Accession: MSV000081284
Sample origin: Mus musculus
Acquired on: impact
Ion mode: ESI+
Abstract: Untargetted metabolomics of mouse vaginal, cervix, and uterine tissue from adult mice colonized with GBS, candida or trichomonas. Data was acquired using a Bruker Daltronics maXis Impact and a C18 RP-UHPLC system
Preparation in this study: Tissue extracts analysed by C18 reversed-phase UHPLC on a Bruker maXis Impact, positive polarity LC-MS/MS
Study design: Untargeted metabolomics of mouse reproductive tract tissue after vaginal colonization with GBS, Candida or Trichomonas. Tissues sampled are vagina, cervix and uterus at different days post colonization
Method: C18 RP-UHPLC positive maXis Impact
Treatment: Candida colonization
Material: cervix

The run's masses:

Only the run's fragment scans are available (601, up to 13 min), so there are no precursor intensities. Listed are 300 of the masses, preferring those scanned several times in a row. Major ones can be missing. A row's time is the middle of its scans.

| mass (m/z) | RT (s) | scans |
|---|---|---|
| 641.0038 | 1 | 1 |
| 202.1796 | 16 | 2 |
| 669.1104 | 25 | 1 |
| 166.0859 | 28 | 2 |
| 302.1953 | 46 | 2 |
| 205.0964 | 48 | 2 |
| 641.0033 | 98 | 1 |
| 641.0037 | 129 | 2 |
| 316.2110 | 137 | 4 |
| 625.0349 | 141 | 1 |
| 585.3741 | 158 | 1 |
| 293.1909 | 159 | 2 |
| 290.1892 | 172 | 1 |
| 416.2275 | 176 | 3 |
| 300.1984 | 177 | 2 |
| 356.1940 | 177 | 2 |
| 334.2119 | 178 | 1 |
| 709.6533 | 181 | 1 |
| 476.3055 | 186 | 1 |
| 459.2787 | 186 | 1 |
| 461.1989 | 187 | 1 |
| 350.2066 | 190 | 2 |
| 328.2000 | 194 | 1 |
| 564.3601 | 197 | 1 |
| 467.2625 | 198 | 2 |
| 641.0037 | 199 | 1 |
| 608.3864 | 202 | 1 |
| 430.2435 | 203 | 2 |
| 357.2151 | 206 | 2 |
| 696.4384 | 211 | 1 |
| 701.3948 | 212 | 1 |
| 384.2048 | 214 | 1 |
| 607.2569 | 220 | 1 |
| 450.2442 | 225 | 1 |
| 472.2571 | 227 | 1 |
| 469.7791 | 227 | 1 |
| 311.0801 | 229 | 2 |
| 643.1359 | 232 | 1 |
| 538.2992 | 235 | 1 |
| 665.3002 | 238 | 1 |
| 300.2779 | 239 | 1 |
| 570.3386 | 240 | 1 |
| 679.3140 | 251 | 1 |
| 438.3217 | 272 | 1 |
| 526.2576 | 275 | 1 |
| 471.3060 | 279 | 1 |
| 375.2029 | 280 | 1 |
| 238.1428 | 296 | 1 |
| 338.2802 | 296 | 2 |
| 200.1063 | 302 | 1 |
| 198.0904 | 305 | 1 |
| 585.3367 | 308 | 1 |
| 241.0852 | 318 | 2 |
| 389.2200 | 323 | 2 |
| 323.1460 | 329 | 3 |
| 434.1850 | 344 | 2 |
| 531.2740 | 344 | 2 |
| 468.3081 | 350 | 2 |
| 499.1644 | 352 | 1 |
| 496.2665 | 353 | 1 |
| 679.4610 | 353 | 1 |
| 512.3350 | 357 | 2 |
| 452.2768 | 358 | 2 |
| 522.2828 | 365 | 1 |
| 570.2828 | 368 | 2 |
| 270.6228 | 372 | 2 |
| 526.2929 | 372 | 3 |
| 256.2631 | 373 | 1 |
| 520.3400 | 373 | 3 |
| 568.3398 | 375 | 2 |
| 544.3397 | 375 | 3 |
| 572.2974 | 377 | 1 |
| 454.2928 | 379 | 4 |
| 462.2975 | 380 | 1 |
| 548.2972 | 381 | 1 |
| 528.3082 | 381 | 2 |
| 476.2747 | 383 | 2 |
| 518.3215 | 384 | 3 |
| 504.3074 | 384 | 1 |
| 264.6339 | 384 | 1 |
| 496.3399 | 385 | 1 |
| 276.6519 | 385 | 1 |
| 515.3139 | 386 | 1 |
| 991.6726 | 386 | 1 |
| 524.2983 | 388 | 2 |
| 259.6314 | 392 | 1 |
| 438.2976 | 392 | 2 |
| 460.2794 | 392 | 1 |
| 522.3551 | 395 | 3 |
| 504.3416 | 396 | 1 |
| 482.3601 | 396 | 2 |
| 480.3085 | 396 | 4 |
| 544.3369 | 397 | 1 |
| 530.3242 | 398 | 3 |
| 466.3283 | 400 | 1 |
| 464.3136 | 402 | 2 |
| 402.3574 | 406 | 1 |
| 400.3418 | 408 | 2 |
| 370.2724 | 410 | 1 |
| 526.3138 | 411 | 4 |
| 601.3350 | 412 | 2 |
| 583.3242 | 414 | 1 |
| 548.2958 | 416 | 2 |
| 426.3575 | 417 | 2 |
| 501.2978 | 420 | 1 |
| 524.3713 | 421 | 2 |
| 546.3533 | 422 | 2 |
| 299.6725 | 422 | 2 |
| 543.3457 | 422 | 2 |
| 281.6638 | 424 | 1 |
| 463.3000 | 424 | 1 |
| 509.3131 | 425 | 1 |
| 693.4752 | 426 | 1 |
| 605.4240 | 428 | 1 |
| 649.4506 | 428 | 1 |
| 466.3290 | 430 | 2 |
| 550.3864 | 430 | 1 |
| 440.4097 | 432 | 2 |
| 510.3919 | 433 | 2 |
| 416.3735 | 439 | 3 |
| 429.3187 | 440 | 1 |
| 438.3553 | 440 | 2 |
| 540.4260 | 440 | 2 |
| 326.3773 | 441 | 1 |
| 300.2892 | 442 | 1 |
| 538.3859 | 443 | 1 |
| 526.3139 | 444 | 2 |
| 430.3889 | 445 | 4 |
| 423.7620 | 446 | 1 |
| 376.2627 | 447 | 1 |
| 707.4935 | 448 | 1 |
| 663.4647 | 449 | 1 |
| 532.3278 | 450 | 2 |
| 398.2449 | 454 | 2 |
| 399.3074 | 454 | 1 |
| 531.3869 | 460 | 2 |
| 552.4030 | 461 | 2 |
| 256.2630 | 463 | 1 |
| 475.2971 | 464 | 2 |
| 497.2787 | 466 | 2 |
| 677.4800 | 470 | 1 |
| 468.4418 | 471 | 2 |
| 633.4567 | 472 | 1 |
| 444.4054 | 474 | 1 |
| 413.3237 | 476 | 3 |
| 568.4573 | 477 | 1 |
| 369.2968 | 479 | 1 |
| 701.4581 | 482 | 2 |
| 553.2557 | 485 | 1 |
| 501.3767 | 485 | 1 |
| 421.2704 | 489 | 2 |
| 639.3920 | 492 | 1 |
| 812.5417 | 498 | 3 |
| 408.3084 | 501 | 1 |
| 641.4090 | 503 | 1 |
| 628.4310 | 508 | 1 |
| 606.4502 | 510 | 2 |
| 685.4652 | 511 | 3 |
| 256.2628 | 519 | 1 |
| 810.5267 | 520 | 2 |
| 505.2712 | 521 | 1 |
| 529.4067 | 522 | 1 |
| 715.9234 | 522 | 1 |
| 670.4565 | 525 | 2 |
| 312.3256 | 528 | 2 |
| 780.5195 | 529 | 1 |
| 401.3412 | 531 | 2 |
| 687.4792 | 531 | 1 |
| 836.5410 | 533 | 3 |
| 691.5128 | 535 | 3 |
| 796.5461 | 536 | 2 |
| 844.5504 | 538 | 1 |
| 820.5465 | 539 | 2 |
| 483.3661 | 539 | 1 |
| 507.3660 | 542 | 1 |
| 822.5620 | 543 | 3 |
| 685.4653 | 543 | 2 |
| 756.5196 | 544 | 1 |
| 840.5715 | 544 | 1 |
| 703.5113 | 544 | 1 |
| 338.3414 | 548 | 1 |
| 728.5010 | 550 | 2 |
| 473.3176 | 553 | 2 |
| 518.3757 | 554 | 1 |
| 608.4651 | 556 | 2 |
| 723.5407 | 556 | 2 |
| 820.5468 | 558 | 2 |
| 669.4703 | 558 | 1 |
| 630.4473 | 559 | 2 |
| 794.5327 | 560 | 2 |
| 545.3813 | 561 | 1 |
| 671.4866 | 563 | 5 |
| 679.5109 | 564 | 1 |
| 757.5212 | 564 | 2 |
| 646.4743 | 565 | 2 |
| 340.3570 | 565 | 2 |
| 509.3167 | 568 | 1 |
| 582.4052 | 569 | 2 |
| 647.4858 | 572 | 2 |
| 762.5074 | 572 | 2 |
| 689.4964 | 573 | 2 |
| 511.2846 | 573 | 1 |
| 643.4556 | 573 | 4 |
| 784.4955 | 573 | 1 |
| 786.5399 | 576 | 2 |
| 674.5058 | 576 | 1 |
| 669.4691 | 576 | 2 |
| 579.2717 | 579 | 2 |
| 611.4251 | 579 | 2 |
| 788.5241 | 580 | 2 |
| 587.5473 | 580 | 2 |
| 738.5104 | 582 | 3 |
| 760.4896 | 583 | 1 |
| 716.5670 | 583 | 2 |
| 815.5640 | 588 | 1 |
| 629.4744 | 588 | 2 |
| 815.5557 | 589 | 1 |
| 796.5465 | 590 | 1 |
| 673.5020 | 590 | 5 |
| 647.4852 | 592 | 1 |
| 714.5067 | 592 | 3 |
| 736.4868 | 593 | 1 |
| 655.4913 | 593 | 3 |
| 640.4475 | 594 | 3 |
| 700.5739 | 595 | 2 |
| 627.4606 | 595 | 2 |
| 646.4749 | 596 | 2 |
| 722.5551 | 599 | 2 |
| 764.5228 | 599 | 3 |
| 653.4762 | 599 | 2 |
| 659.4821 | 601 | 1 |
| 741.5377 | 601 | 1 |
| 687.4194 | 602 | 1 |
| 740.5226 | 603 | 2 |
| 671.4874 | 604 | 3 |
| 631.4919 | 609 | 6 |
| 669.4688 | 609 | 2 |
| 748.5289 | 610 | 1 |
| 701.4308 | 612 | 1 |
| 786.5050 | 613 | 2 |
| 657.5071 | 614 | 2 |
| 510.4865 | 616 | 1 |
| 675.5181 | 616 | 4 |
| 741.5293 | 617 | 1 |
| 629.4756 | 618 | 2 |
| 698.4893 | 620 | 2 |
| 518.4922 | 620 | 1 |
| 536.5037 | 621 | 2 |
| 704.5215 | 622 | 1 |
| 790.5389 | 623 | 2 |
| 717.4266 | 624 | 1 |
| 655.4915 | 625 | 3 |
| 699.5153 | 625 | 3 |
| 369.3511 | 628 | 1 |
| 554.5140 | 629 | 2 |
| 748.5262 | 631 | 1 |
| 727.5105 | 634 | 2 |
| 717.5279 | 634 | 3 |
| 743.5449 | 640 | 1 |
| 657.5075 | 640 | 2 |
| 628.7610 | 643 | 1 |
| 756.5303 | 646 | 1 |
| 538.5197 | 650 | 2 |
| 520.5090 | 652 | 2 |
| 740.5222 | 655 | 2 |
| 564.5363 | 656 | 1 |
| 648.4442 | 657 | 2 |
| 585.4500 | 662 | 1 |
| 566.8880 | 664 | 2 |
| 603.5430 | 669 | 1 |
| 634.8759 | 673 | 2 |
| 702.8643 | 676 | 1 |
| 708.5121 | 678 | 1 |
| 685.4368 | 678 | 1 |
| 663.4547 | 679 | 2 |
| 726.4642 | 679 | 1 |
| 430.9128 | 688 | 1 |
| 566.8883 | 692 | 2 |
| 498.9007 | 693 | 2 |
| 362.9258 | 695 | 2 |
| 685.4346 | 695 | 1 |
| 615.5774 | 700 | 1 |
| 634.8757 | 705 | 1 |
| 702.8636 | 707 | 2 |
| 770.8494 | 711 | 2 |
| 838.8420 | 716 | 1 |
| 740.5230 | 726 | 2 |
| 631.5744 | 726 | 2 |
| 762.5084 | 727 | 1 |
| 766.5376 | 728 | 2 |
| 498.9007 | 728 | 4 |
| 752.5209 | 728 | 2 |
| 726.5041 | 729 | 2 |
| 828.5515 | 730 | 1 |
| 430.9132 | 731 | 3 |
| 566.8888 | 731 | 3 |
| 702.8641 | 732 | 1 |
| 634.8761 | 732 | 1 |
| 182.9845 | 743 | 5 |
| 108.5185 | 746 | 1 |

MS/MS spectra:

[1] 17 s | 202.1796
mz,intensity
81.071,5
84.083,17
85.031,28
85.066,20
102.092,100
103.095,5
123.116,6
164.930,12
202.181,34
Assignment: [M+H]+ of C11H23NO2; a weak lead is 4-Hydroxy-1-(2-hydroxyethyl)-2,2,6,6-tetramethylpiperidine, CC1(C)CC(O)CC(C)(C)N1CCO or something close to it. A better scan would help confirm this.
Annotated peaks: 81.071 C6H9+ | 102.092 C5H12NO+ (C6H12O lost) | 123.116 C9H15+ | 202.181 C11H24NO2+ (precursor)
Structure candidates for C11H23NO2 [M+H]+, most likely first: 4-Hydroxy-1-(2-hydroxyethyl)-2,2,6,6-tetramethylpiperidine, CC1(C)CC(O)CC(C)(C)N1CCO (0.34) | 1-(2-hydroxyethyl)-2,2,5,5-tetramethylpiperidin-4-ol, CC1(C)CN(CCO)C(C)(C)CC1O (0.07) | 1-hydroxy-2,2,6-trimethyl-6-propylpiperidin-4-ol, CCCC1(C)CC(O)CC(C)(C)N1O (0.03) | 1-(2-hydroxyethyl)-2,2,5,6-tetramethylpiperidin-4-ol, CC1C(O)CC(C)(C)N(CCO)C1C (0.03) | 1-(2-hydroxyethyl)-2,2,6,6-tetramethylpiperidin-3-ol, CC1(C)CCC(O)C(C)(C)N1CCO (0.03) | something else (0.50)

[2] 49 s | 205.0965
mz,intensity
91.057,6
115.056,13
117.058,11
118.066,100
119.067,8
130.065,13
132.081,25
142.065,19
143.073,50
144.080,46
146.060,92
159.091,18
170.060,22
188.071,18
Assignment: Putatively Tryptophan (C11H12N2O2, [M+H]+): NC(Cc1c[nH]c2ccccc12)C(=O)O. Class: Organoheterocyclic compounds / Indoles and derivatives.
Annotated peaks: 117.058 C8H7N+• | 118.066 C8H8N+ (C3H5NO2 lost) | 130.065 C9H8N+ indolylmethyl (quinolinium) | 132.081 C9H10N+ (C2H3NO2 lost) | 142.065 C10H8N+ (CH5NO2 lost) | 143.073 C10H9N+• | 144.080 C10H10N+ (CH3NO2 lost) | 146.060 C9H8NO+ (C2H5NO lost) | 159.091 C10H11N2+ tryptophan immonium | 170.060 C11H8NO+ (H2O + NH3 lost) | 188.071 C11H10NO2+ (NH3 lost)

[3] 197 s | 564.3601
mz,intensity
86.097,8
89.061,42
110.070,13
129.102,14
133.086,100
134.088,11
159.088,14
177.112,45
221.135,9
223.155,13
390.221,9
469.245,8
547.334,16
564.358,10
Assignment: [M+NH4]+ of C24H50O13, probably dodecaethylene glycol, OCCOCCOCCOCCOCCOCCOCCOCCOCCOCCOCCOCCO. Class: Organooxygen compounds.
Annotated peaks: 133.086 C6H13O3+ | 177.112 C8H17O4+ | 223.155 C10H23O5+ | 547.334 C24H51O13+ (NH3 lost) | 564.358 C24H54NO13+ (precursor)
Structure candidates for C24H50O13 [M+NH4]+, most likely first: dodecaethylene glycol, OCCOCCOCCOCCOCCOCCOCCOCCOCCOCCOCCOCCO (0.78) | something else (0.22)

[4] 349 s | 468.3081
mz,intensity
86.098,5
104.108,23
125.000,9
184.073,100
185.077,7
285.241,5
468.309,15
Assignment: Level 3: LPC 14:0 | C22H46NO7P | [M+H]+. Branching and the place of the chain on the backbone are not determined.
Annotated peaks: 104.108 C5H14NO+ | 125.000 C2H6O4P+ | 285.241 C17H33O3+ (C5H14NO4P lost) | 468.309 C22H47NO7P+ (precursor)

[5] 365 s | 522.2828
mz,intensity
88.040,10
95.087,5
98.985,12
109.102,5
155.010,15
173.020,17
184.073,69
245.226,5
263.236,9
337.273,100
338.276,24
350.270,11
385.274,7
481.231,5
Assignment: A weak lead: LPS 18:2, C24H44NO9P, [M+H]+.
Annotated peaks: 88.040 C3H6NO2+ | 109.102 C8H13+ | 155.010 C3H8O5P+ | 173.020 C3H10O6P+ | 245.226 C18H29+ | 263.236 C18H31O+ | 337.273 C21H37O3+ (C3H8NO6P lost) | 350.270 C21H36NO3+ (C3H9O6P lost)

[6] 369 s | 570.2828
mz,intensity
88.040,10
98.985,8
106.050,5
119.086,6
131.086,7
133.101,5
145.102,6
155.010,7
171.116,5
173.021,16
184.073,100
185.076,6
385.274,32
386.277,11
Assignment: Likely the lipid LPS 22:6 (C28H44NO9P, [M+H]+).
Annotated peaks: 98.985 H4O4P+ | 106.050 C3H8NO3+ | 119.086 C9H11+ | 131.086 C10H11+ | 133.101 C10H13+ | 145.102 C11H13+ | 155.010 C3H8O5P+ | 173.021 C3H10O6P+ | 385.274 C25H37O3+ (C3H8NO6P lost)

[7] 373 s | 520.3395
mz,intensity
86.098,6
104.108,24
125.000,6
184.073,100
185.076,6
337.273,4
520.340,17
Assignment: [M+H]+ of LPC 18:2, C26H50NO7P (rule-based lipid annotation). Double-bond position and branching are not determined.
Annotated peaks: 104.108 C5H14NO+ | 125.000 C2H6O4P+ | 337.273 C21H37O3+ (C5H14NO4P lost) | 520.340 C26H51NO7P+ (precursor)

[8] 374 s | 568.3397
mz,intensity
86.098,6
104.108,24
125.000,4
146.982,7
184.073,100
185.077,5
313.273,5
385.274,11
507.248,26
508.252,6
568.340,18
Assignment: Likely the lipid LPC 22:6 (C30H50NO7P, [M+H]+).
Annotated peaks: 104.108 C5H14NO+ | 125.000 C2H6O4P+ | 313.273 C19H37O3+ | 385.274 C25H37O3+ (C5H14NO4P lost) | 568.340 C30H51NO7P+ (precursor)

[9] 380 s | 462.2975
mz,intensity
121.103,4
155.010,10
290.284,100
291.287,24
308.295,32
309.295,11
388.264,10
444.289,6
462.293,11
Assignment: Likely the lipid LPE O-18:3 (C23H44NO6P, [M+H]+).
Annotated peaks: 155.010 C3H8O5P+ | 290.284 C20H36N+ (C3H9O6P lost) | 308.295 C20H38NO+ (C3H7O5P lost) | 444.289 C23H43NO5P+ (H2O lost) | 462.293 C23H45NO6P+ (precursor)

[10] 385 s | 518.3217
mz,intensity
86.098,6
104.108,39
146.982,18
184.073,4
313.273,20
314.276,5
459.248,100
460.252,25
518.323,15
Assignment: Level 3: C24H50NO7P | [M+Na]+ | LPC 16:0 or isomer. Branching and the place of the chain on the backbone are not determined. Compound class: lysophosphatidylcholine.
Annotated peaks: 104.108 C5H14NO+ | 146.982 C2H5NaO4P+ | 313.273 C19H37O3+ | 459.248 C21H41NaO7P+ (C3H9N lost) | 518.323 C24H50NNaO7P+ (precursor)

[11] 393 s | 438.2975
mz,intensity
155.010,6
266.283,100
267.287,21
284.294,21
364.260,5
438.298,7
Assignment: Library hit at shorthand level: LPE O-16:1 | C21H44NO6P | [M+H]+. Belongs to ether lysophosphatidylethanolamine.
Annotated peaks: 155.010 C3H8O5P+ | 266.283 C18H36N+ (C3H9O6P lost) | 284.294 C18H38NO+ (C3H7O5P lost) | 364.260 C18H39NO4P+ (C3H6O2 lost) | 438.298 C21H45NO6P+ (precursor)

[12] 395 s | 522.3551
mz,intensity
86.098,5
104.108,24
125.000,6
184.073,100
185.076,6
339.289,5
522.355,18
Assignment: LPC 18:1, C26H52NO7P, [M+H]+; lysophosphatidylcholine by its class-specific fragments. The chain is known only by its carbons and double bonds.
Annotated peaks: 104.108 C5H14NO+ | 125.000 C2H6O4P+ | 339.289 C21H39O3+ (C5H14NO4P lost) | 522.355 C26H53NO7P+ (precursor)

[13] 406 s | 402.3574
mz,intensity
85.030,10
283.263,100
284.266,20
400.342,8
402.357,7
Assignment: [M]+ of C23H48NO4; a weak lead is 2-hexadecanoyloxyethyl-bis(2-hydroxyethyl)-methylazanium, CCCCCCCCCCCCCCCC(=O)OCC[N+](C)(CCO)CCO or something close to it.
Annotated peaks: 283.263 C18H35O2+ (C5H13NO2 lost) | 402.357 C23H48NO4+ (precursor)

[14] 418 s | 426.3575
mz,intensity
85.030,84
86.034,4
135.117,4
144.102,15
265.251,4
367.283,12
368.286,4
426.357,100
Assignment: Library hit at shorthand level: CAR 18:1 | C25H47NO4 | [M+H]+. The chain is known only by its carbons and double bonds. (acylcarnitine).
Annotated peaks: 135.117 C10H15+ | 144.102 C7H14NO2+ | 265.251 C18H33O+ (C7H15NO3 lost) | 367.283 C22H39O4+ (C3H9N lost) | 426.357 C25H48NO4+ (precursor)

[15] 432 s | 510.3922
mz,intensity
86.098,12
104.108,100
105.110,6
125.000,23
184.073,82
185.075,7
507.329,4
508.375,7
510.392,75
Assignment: [M+H]+ of LPC O-18:0, C26H56NO6P; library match, given at the level the spectrum supports. Compound class: ether lysophosphatidylcholine.
Annotated peaks: 104.108 C5H14NO+ | 125.000 C2H6O4P+ | 510.392 C26H57NO6P+ (precursor)

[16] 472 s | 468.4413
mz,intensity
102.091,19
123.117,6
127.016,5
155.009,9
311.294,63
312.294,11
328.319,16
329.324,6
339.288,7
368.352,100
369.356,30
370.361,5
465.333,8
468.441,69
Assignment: [M+H]+ of C29H57NO3; a weak lead is CCCCCCCCCCCCCCCCCC(=O)OCCN1C(C)(C)CC(O)CC1(C)C or something close to it. Class: Fatty Acyls.
Annotated peaks: 102.091 C5H12NO+ | 123.117 C9H15+ | 311.294 C20H39O2+ (C9H19NO lost) | 339.288 C21H39O3+ (C8H19N lost) | 368.352 C23H46NO2+ (C6H12O lost) | 468.441 C29H58NO3+ (precursor)

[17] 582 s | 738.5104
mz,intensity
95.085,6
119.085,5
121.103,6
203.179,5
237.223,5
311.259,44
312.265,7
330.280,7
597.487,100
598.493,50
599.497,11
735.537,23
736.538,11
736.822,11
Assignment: phosphatidylethanolamine; PE 36:5; C41H72NO8P; [M+H]+. Sum composition; the individual chains are not resolved.
Annotated peaks: 95.085 C7H11+ | 119.085 C9H11+ | 203.179 C15H23+ | 311.259 C19H35O3+ | 330.280 C22H36NO+ | 597.487 C39H65O4+ (C2H8NO4P lost)

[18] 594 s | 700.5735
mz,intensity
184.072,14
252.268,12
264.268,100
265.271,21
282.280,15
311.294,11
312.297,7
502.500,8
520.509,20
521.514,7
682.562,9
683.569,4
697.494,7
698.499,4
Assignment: [M+H]+ of HexCer 18:1;O2/16:0, C40H77NO8 (rule-based lipid annotation). Double-bond positions are not determined.
Annotated peaks: 252.268 C17H34N+ | 264.268 C18H34N+ | 282.280 C18H36NO+ | 311.294 C20H39O2+ | 502.500 C34H64NO+ (C6H14O7 lost) | 520.509 C34H66NO2+ (C6H12O6 lost) | 682.562 C40H76NO7+ (H2O lost)

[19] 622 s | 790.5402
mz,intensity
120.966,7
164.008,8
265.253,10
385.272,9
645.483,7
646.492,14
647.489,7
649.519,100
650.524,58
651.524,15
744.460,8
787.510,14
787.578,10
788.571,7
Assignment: [M+H]+ of PE 40:7, C45H76NO8P (rule-based lipid annotation).
Annotated peaks: 265.253 C18H33O+ | 385.272 C18H42O6P+ | 649.519 C43H69O4+ (C2H8NO4P lost)

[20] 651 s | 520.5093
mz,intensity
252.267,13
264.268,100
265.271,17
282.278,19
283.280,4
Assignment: Cer 18:1;O2/16:0, C34H67NO3, [M+H-H2O]+; ceramide by its class-specific fragments.
Annotated peaks: 264.268 C18H34N+ | 282.278 C18H36NO+

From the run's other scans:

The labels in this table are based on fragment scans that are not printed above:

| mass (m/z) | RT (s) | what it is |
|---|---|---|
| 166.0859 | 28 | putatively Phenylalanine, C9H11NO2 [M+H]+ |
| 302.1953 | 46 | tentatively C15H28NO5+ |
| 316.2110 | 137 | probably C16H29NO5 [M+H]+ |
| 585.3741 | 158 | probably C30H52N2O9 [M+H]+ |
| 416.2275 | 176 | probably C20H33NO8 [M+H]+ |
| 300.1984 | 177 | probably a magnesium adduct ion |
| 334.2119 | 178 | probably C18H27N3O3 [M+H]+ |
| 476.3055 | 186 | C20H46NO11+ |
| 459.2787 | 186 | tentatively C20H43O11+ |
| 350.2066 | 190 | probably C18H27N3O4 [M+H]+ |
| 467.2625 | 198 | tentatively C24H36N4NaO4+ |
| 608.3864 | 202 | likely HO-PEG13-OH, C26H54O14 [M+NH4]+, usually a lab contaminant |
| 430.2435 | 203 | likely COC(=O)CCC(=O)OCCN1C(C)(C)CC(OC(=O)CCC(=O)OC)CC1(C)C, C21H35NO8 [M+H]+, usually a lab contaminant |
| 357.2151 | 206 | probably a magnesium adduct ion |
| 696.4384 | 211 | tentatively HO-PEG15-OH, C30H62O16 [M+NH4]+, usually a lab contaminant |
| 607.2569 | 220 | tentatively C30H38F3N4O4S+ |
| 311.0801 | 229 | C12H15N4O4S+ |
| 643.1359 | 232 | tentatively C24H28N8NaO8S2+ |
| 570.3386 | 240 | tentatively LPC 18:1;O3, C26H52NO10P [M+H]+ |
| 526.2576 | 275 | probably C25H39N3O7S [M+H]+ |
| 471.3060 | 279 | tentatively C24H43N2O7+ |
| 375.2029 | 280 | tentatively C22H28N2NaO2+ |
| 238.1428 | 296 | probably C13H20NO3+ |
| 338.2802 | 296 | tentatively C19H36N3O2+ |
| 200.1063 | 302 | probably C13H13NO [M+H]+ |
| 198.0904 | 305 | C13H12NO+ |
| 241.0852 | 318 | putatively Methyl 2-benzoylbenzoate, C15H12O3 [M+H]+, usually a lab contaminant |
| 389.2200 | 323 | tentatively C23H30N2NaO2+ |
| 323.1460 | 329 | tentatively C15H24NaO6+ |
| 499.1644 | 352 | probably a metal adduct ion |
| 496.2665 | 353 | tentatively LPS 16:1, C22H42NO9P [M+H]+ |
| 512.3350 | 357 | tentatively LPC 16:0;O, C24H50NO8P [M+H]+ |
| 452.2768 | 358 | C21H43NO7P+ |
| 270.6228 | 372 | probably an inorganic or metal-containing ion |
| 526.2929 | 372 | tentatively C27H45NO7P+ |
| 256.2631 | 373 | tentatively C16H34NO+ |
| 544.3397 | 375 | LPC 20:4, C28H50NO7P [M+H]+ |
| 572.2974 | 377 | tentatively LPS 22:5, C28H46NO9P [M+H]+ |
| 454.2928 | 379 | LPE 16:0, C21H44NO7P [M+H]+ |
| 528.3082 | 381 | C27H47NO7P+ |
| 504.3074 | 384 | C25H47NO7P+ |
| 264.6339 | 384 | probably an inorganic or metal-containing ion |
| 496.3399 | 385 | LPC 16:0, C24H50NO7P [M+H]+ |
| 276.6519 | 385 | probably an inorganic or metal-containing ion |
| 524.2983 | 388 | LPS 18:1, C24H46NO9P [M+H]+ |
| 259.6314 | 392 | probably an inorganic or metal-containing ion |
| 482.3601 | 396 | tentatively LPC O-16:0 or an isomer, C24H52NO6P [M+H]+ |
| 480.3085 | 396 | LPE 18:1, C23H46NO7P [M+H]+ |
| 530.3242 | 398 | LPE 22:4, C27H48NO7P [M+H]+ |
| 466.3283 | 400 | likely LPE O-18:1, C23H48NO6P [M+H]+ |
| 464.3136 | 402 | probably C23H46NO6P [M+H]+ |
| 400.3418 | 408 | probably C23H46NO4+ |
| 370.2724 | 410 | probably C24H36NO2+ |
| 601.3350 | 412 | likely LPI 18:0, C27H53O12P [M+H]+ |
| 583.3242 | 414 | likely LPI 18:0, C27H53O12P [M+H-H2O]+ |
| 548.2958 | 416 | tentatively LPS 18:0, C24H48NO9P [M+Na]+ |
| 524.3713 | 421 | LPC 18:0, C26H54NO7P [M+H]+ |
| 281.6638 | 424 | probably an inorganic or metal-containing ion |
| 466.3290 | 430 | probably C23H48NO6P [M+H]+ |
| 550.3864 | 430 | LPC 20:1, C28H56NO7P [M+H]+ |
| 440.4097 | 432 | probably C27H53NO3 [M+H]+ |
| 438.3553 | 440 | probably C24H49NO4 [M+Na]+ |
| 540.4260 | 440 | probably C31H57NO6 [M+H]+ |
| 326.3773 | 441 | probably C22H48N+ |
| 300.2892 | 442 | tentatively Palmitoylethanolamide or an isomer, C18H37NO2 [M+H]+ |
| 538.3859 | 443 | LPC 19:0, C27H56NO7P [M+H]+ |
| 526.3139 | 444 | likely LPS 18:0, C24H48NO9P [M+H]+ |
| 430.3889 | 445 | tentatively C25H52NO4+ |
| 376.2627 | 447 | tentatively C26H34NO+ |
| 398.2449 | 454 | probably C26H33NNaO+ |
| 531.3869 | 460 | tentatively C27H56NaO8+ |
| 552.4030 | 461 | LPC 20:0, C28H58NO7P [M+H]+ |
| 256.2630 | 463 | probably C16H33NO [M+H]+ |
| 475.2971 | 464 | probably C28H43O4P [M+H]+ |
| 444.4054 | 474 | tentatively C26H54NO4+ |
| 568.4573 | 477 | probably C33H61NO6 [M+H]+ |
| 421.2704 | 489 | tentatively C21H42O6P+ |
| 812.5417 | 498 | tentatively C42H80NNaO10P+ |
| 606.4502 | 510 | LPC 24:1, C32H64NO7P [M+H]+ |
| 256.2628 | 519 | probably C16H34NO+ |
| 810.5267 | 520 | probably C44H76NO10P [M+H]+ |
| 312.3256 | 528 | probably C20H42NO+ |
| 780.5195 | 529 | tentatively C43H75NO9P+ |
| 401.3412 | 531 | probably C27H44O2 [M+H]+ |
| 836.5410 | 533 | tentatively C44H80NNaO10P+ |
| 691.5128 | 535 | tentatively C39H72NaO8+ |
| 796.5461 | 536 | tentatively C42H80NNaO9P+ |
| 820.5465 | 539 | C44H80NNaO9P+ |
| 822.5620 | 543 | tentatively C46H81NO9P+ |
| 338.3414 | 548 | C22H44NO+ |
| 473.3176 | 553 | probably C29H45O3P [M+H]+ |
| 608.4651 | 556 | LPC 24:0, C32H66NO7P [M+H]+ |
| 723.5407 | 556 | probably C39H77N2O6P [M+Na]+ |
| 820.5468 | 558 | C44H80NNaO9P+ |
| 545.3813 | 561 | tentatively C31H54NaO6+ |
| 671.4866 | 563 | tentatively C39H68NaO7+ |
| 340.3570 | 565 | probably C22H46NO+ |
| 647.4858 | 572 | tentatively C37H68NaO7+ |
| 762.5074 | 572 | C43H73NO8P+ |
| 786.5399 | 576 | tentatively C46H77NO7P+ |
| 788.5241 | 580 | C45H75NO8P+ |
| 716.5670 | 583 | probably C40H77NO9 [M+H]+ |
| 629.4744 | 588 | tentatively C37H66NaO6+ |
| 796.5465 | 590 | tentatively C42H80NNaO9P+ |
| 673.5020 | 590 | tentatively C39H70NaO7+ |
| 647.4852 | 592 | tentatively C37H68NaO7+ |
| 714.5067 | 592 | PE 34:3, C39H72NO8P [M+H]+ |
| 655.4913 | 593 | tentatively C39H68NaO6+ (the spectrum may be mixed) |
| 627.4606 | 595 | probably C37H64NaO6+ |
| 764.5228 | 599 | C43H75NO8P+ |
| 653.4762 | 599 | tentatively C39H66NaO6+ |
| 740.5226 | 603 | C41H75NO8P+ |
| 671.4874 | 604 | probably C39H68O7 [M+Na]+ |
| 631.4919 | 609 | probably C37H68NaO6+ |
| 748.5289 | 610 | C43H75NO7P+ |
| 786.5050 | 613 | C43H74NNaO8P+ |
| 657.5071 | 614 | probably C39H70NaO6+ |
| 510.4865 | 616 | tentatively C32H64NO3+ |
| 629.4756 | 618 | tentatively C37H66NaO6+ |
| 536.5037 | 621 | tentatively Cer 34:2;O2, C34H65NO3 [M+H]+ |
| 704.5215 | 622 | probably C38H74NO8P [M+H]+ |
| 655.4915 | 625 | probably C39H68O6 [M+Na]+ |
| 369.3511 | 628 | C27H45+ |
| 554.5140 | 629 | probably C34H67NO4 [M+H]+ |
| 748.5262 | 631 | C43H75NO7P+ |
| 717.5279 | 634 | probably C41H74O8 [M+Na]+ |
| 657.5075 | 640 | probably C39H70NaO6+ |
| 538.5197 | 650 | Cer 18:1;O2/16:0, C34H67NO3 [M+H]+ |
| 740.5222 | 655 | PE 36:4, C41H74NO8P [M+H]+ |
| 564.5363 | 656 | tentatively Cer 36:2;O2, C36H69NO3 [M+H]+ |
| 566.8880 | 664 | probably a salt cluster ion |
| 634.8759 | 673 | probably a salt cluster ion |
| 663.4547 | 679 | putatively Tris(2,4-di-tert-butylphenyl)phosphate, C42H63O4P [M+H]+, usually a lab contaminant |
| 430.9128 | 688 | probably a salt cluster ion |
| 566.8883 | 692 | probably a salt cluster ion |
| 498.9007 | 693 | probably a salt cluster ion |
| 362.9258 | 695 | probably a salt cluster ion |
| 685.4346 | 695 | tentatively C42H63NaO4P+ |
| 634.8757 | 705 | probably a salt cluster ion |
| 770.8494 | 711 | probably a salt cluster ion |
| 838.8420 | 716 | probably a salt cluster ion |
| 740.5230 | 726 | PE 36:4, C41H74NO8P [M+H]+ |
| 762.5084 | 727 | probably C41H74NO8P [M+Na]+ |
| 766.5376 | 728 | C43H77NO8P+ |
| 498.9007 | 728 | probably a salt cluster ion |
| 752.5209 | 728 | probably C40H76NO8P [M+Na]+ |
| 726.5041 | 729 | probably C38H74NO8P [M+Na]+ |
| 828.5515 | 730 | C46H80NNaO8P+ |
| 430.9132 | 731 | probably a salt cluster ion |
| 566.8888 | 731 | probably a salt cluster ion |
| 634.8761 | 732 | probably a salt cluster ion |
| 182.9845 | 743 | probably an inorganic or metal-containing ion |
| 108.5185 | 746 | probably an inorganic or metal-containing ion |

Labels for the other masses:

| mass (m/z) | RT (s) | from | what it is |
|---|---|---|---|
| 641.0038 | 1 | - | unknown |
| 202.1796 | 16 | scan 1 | tentatively 4-Hydroxy-1-(2-hydroxyethyl)-2,2,6,6-tetramethylpiperidine or an isomer, C11H23NO2 [M+H]+, usually a lab contaminant |
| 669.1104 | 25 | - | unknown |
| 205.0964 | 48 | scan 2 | putatively Tryptophan, C11H12N2O2 [M+H]+ |
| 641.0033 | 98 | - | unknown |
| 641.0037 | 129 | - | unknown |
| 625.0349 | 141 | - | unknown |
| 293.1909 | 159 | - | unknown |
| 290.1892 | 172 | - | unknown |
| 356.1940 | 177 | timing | probably [M+Na]+ of the molecule that gives 334.2119 (C18H27N3O3) |
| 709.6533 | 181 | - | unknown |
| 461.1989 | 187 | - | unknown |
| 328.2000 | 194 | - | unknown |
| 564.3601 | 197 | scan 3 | likely dodecaethylene glycol, C24H50O13 [M+NH4]+, usually a lab contaminant |
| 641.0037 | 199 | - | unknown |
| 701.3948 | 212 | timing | probably [M+Na]+ of the molecule that gives 696.4384 (tentatively HO-PEG15-OH), usually a lab contaminant |
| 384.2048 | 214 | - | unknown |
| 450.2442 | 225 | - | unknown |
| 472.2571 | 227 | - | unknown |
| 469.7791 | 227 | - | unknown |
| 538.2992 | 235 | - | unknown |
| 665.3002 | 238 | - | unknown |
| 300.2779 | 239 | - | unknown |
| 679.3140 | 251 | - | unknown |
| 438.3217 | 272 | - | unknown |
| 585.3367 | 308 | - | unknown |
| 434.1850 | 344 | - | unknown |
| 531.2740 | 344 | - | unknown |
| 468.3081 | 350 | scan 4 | LPC 14:0, C22H46NO7P [M+H]+ |
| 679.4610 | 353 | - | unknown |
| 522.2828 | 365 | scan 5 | tentatively LPS 18:2, C24H44NO9P [M+H]+ |
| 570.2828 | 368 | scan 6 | likely LPS 22:6, C28H44NO9P [M+H]+ |
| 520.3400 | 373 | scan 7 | LPC 18:2, C26H50NO7P [M+H]+ |
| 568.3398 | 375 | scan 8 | likely LPC 22:6, C30H50NO7P [M+H]+ |
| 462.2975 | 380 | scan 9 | likely LPE O-18:3, C23H44NO6P [M+H]+ |
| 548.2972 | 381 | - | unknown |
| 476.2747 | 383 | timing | probably [M+Na]+ of the molecule that gives 454.2928 (LPE 16:0) |
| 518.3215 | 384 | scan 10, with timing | probably [M+Na]+ of the molecule that gives 496.3399 (LPC 16:0) |
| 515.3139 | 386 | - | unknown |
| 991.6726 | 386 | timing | probably [2M+H]+ of the molecule that gives 496.3399 (LPC 16:0) |
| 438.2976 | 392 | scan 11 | putatively LPE O-16:1, C21H44NO6P [M+H]+ |
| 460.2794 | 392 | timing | probably [M+Na]+ of the molecule that gives 438.2976 (putatively LPE O-16:1) |
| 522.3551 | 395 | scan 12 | LPC 18:1, C26H52NO7P [M+H]+ |
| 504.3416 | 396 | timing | probably [M+Na]+ of the molecule that gives 482.3601 (tentatively LPC O-16:0 or an isomer) |
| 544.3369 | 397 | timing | probably [M+Na]+ of the molecule that gives 522.3551 (LPC 18:1) |
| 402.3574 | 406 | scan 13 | tentatively 2-hexadecanoyloxyethyl-bis(2-hydroxyethyl)-methylazanium or an isomer, C23H48NO4 [M]+, usually a lab contaminant |
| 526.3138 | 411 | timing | probably [M+H]+ of the molecule that gives 548.2958 (tentatively LPS 18:0) |
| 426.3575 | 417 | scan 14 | putatively CAR 18:1, C25H47NO4 [M+H]+ |
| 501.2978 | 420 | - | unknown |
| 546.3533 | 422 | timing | probably [M+Na]+ of the molecule that gives 524.3713 (LPC 18:0) |
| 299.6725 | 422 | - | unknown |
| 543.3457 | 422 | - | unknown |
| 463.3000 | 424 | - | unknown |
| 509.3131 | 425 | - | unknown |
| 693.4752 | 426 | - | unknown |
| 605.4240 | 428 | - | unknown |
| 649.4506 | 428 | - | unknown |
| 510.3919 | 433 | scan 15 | putatively LPC O-18:0, C26H56NO6P [M+H]+ |
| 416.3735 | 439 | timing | probably [M+H]+ of the molecule that gives 438.3553 (C24H49NO4) |
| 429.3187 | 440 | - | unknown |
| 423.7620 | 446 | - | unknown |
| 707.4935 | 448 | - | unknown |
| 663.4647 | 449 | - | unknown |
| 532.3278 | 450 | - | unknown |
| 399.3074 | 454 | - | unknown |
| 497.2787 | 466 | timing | probably [M+Na]+ of the molecule that gives 475.2971 (C28H43O4P) |
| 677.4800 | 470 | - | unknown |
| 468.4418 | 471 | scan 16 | tentatively CCCCCCCCCCCCCCCCCC(=O)OCCN1C(C)(C)CC(O)CC1(C)C or an isomer, C29H57NO3 [M+H]+, usually a lab contaminant |
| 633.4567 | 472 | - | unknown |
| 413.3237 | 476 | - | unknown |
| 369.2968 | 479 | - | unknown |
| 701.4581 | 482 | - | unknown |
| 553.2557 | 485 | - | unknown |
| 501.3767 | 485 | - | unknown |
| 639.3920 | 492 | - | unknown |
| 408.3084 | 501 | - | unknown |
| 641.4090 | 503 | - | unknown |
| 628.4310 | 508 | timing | probably [M+Na]+ of the molecule that gives 606.4502 (LPC 24:1) |
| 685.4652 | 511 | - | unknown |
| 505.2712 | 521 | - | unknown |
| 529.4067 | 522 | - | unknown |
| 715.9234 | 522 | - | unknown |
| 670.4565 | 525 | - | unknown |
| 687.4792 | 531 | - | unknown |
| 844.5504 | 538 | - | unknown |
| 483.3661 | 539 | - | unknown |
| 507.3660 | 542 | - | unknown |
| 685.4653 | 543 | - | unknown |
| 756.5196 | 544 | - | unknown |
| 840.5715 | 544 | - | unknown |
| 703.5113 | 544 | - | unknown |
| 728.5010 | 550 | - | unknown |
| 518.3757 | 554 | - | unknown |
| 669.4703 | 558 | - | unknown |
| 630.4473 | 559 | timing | probably [M+Na]+ of the molecule that gives 608.4651 (LPC 24:0) |
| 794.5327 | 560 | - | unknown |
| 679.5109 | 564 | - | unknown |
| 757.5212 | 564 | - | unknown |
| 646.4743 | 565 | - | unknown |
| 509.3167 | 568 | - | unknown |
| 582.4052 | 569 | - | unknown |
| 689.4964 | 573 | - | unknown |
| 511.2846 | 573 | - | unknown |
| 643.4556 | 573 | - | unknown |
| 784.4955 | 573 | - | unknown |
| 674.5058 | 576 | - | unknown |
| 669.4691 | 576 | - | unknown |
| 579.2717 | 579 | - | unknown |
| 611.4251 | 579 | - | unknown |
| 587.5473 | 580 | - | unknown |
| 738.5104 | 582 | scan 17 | PE 36:5, C41H72NO8P [M+H]+ |
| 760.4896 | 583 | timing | probably [M+Na]+ of the molecule that gives 738.5104 (PE 36:5) |
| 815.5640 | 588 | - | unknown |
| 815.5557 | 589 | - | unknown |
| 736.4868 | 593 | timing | probably [M+Na]+ of the molecule that gives 714.5067 (PE 34:3) |
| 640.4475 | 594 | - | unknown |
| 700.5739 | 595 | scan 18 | HexCer 18:1;O2/16:0, C40H77NO8 [M+H]+ |
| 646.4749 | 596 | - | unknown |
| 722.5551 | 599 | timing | probably [M+Na]+ of the molecule that gives 700.5739 (HexCer 18:1;O2/16:0) |
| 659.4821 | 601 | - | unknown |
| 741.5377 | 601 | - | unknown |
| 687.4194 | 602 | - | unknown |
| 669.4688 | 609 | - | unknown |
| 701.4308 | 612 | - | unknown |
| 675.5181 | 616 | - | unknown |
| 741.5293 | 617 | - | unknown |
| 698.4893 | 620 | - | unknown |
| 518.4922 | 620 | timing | probably [M+H-H2O]+ of the molecule that gives 536.5037 (tentatively Cer 34:2;O2) |
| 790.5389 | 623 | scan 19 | PE 40:7, C45H76NO8P [M+H]+ |
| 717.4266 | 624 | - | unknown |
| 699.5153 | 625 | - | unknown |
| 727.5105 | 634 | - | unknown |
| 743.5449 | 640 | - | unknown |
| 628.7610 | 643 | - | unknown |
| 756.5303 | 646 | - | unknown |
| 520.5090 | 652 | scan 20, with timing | probably [M+H-H2O]+ of the molecule that gives 538.5197 (Cer 18:1;O2/16:0) |
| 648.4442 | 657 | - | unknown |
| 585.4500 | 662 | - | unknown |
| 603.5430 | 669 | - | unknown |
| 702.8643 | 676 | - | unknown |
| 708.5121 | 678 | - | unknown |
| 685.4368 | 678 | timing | probably [M+Na]+ of the molecule that gives 663.4547 (putatively Tris(2,4-di-tert-butylphenyl)phosphate), usually a lab contaminant |
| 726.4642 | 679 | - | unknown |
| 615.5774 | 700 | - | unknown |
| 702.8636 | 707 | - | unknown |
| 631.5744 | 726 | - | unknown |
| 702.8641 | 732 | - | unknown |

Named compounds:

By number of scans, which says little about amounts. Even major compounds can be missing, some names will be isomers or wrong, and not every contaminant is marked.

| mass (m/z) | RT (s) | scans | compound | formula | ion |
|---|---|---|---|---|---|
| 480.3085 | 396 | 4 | LPE 18:1 | C23H46NO7P | [M+H]+ |
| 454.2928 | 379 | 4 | LPE 16:0 | C21H44NO7P | [M+H]+ |
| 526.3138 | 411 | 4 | tentatively LPS 18:0 | C24H48NO9P | probably [M+H]+ |
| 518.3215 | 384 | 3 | LPC 16:0 | C24H50NO7P | probably [M+Na]+ |
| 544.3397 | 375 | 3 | LPC 20:4 | C28H50NO7P | [M+H]+ |
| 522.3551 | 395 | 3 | LPC 18:1 | C26H52NO7P | [M+H]+ |
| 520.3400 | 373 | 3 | LPC 18:2 | C26H50NO7P | [M+H]+ |
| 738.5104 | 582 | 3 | PE 36:5 | C41H72NO8P | [M+H]+ |
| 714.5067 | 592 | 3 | PE 34:3 | C39H72NO8P | [M+H]+ |
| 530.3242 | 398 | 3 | LPE 22:4 | C27H48NO7P | [M+H]+ |
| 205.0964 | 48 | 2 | putatively Tryptophan | C11H12N2O2 | [M+H]+ |
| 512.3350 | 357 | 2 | tentatively LPC 16:0;O | C24H50NO8P | [M+H]+ |
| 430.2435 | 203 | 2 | likely COC(=O)CCC(=O)OCCN1C(C)(C)CC(OC(=O)CCC(=O)OC)CC1(C)C, usually a lab contaminant | C21H35NO8 | [M+H]+ |
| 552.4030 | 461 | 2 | LPC 20:0 | C28H58NO7P | [M+H]+ |
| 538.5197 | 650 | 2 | Cer 18:1;O2/16:0 | C34H67NO3 | [M+H]+ |
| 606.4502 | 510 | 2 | LPC 24:1 | C32H64NO7P | [M+H]+ |
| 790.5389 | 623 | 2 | PE 40:7 | C45H76NO8P | [M+H]+ |
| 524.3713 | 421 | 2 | LPC 18:0 | C26H54NO7P | [M+H]+ |
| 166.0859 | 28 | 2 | putatively Phenylalanine | C9H11NO2 | [M+H]+ |
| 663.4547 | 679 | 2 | putatively Tris(2,4-di-tert-butylphenyl)phosphate, usually a lab contaminant | C42H63O4P | [M+H]+ |
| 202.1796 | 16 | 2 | tentatively 4-Hydroxy-1-(2-hydroxyethyl)-2,2,6,6-tetramethylpiperidine or an isomer, usually a lab contaminant | C11H23NO2 | [M+H]+ |
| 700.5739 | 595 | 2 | HexCer 18:1;O2/16:0 | C40H77NO8 | [M+H]+ |
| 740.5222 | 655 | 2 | PE 36:4 | C41H74NO8P | [M+H]+ |
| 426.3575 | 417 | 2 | putatively CAR 18:1 | C25H47NO4 | [M+H]+ |
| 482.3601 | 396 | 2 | tentatively LPC O-16:0 or an isomer | C24H52NO6P | [M+H]+ |
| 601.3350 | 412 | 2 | likely LPI 18:0 | C27H53O12P | [M+H]+ |
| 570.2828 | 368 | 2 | likely LPS 22:6 | C28H44NO9P | [M+H]+ |
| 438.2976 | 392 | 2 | putatively LPE O-16:1 | C21H44NO6P | [M+H]+ |
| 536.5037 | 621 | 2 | tentatively Cer 34:2;O2 | C34H65NO3 | [M+H]+ |
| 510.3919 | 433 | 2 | putatively LPC O-18:0 | C26H56NO6P | [M+H]+ |
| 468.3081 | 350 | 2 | LPC 14:0 | C22H46NO7P | [M+H]+ |
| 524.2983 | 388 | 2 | LPS 18:1 | C24H46NO9P | [M+H]+ |
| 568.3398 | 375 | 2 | likely LPC 22:6 | C30H50NO7P | [M+H]+ |
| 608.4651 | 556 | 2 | LPC 24:0 | C32H66NO7P | [M+H]+ |
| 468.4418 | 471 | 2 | tentatively CCCCCCCCCCCCCCCCCC(=O)OCCN1C(C)(C)CC(O)CC1(C)C or an isomer, usually a lab contaminant | C29H57NO3 | [M+H]+ |
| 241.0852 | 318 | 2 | putatively Methyl 2-benzoylbenzoate, usually a lab contaminant | C15H12O3 | [M+H]+ |
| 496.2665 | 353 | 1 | tentatively LPS 16:1 | C22H42NO9P | [M+H]+ |
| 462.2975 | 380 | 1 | likely LPE O-18:3 | C23H44NO6P | [M+H]+ |
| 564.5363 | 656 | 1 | tentatively Cer 36:2;O2 | C36H69NO3 | [M+H]+ |
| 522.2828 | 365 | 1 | tentatively LPS 18:2 | C24H44NO9P | [M+H]+ |
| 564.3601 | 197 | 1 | likely dodecaethylene glycol, usually a lab contaminant | C24H50O13 | [M+NH4]+ |
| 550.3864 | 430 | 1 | LPC 20:1 | C28H56NO7P | [M+H]+ |
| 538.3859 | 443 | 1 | LPC 19:0 | C27H56NO7P | [M+H]+ |
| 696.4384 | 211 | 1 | tentatively HO-PEG15-OH, usually a lab contaminant | C30H62O16 | [M+NH4]+ |
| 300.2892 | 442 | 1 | tentatively Palmitoylethanolamide or an isomer | C18H37NO2 | [M+H]+ |
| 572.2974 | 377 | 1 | tentatively LPS 22:5 | C28H46NO9P | [M+H]+ |
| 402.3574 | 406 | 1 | tentatively 2-hexadecanoyloxyethyl-bis(2-hydroxyethyl)-methylazanium or an isomer, usually a lab contaminant | C23H48NO4 | [M]+ |
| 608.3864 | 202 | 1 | likely HO-PEG13-OH, usually a lab contaminant | C26H54O14 | [M+NH4]+ |
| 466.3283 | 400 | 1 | likely LPE O-18:1 | C23H48NO6P | [M+H]+ |
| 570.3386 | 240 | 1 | tentatively LPC 18:1;O3 | C26H52NO10P | [M+H]+ |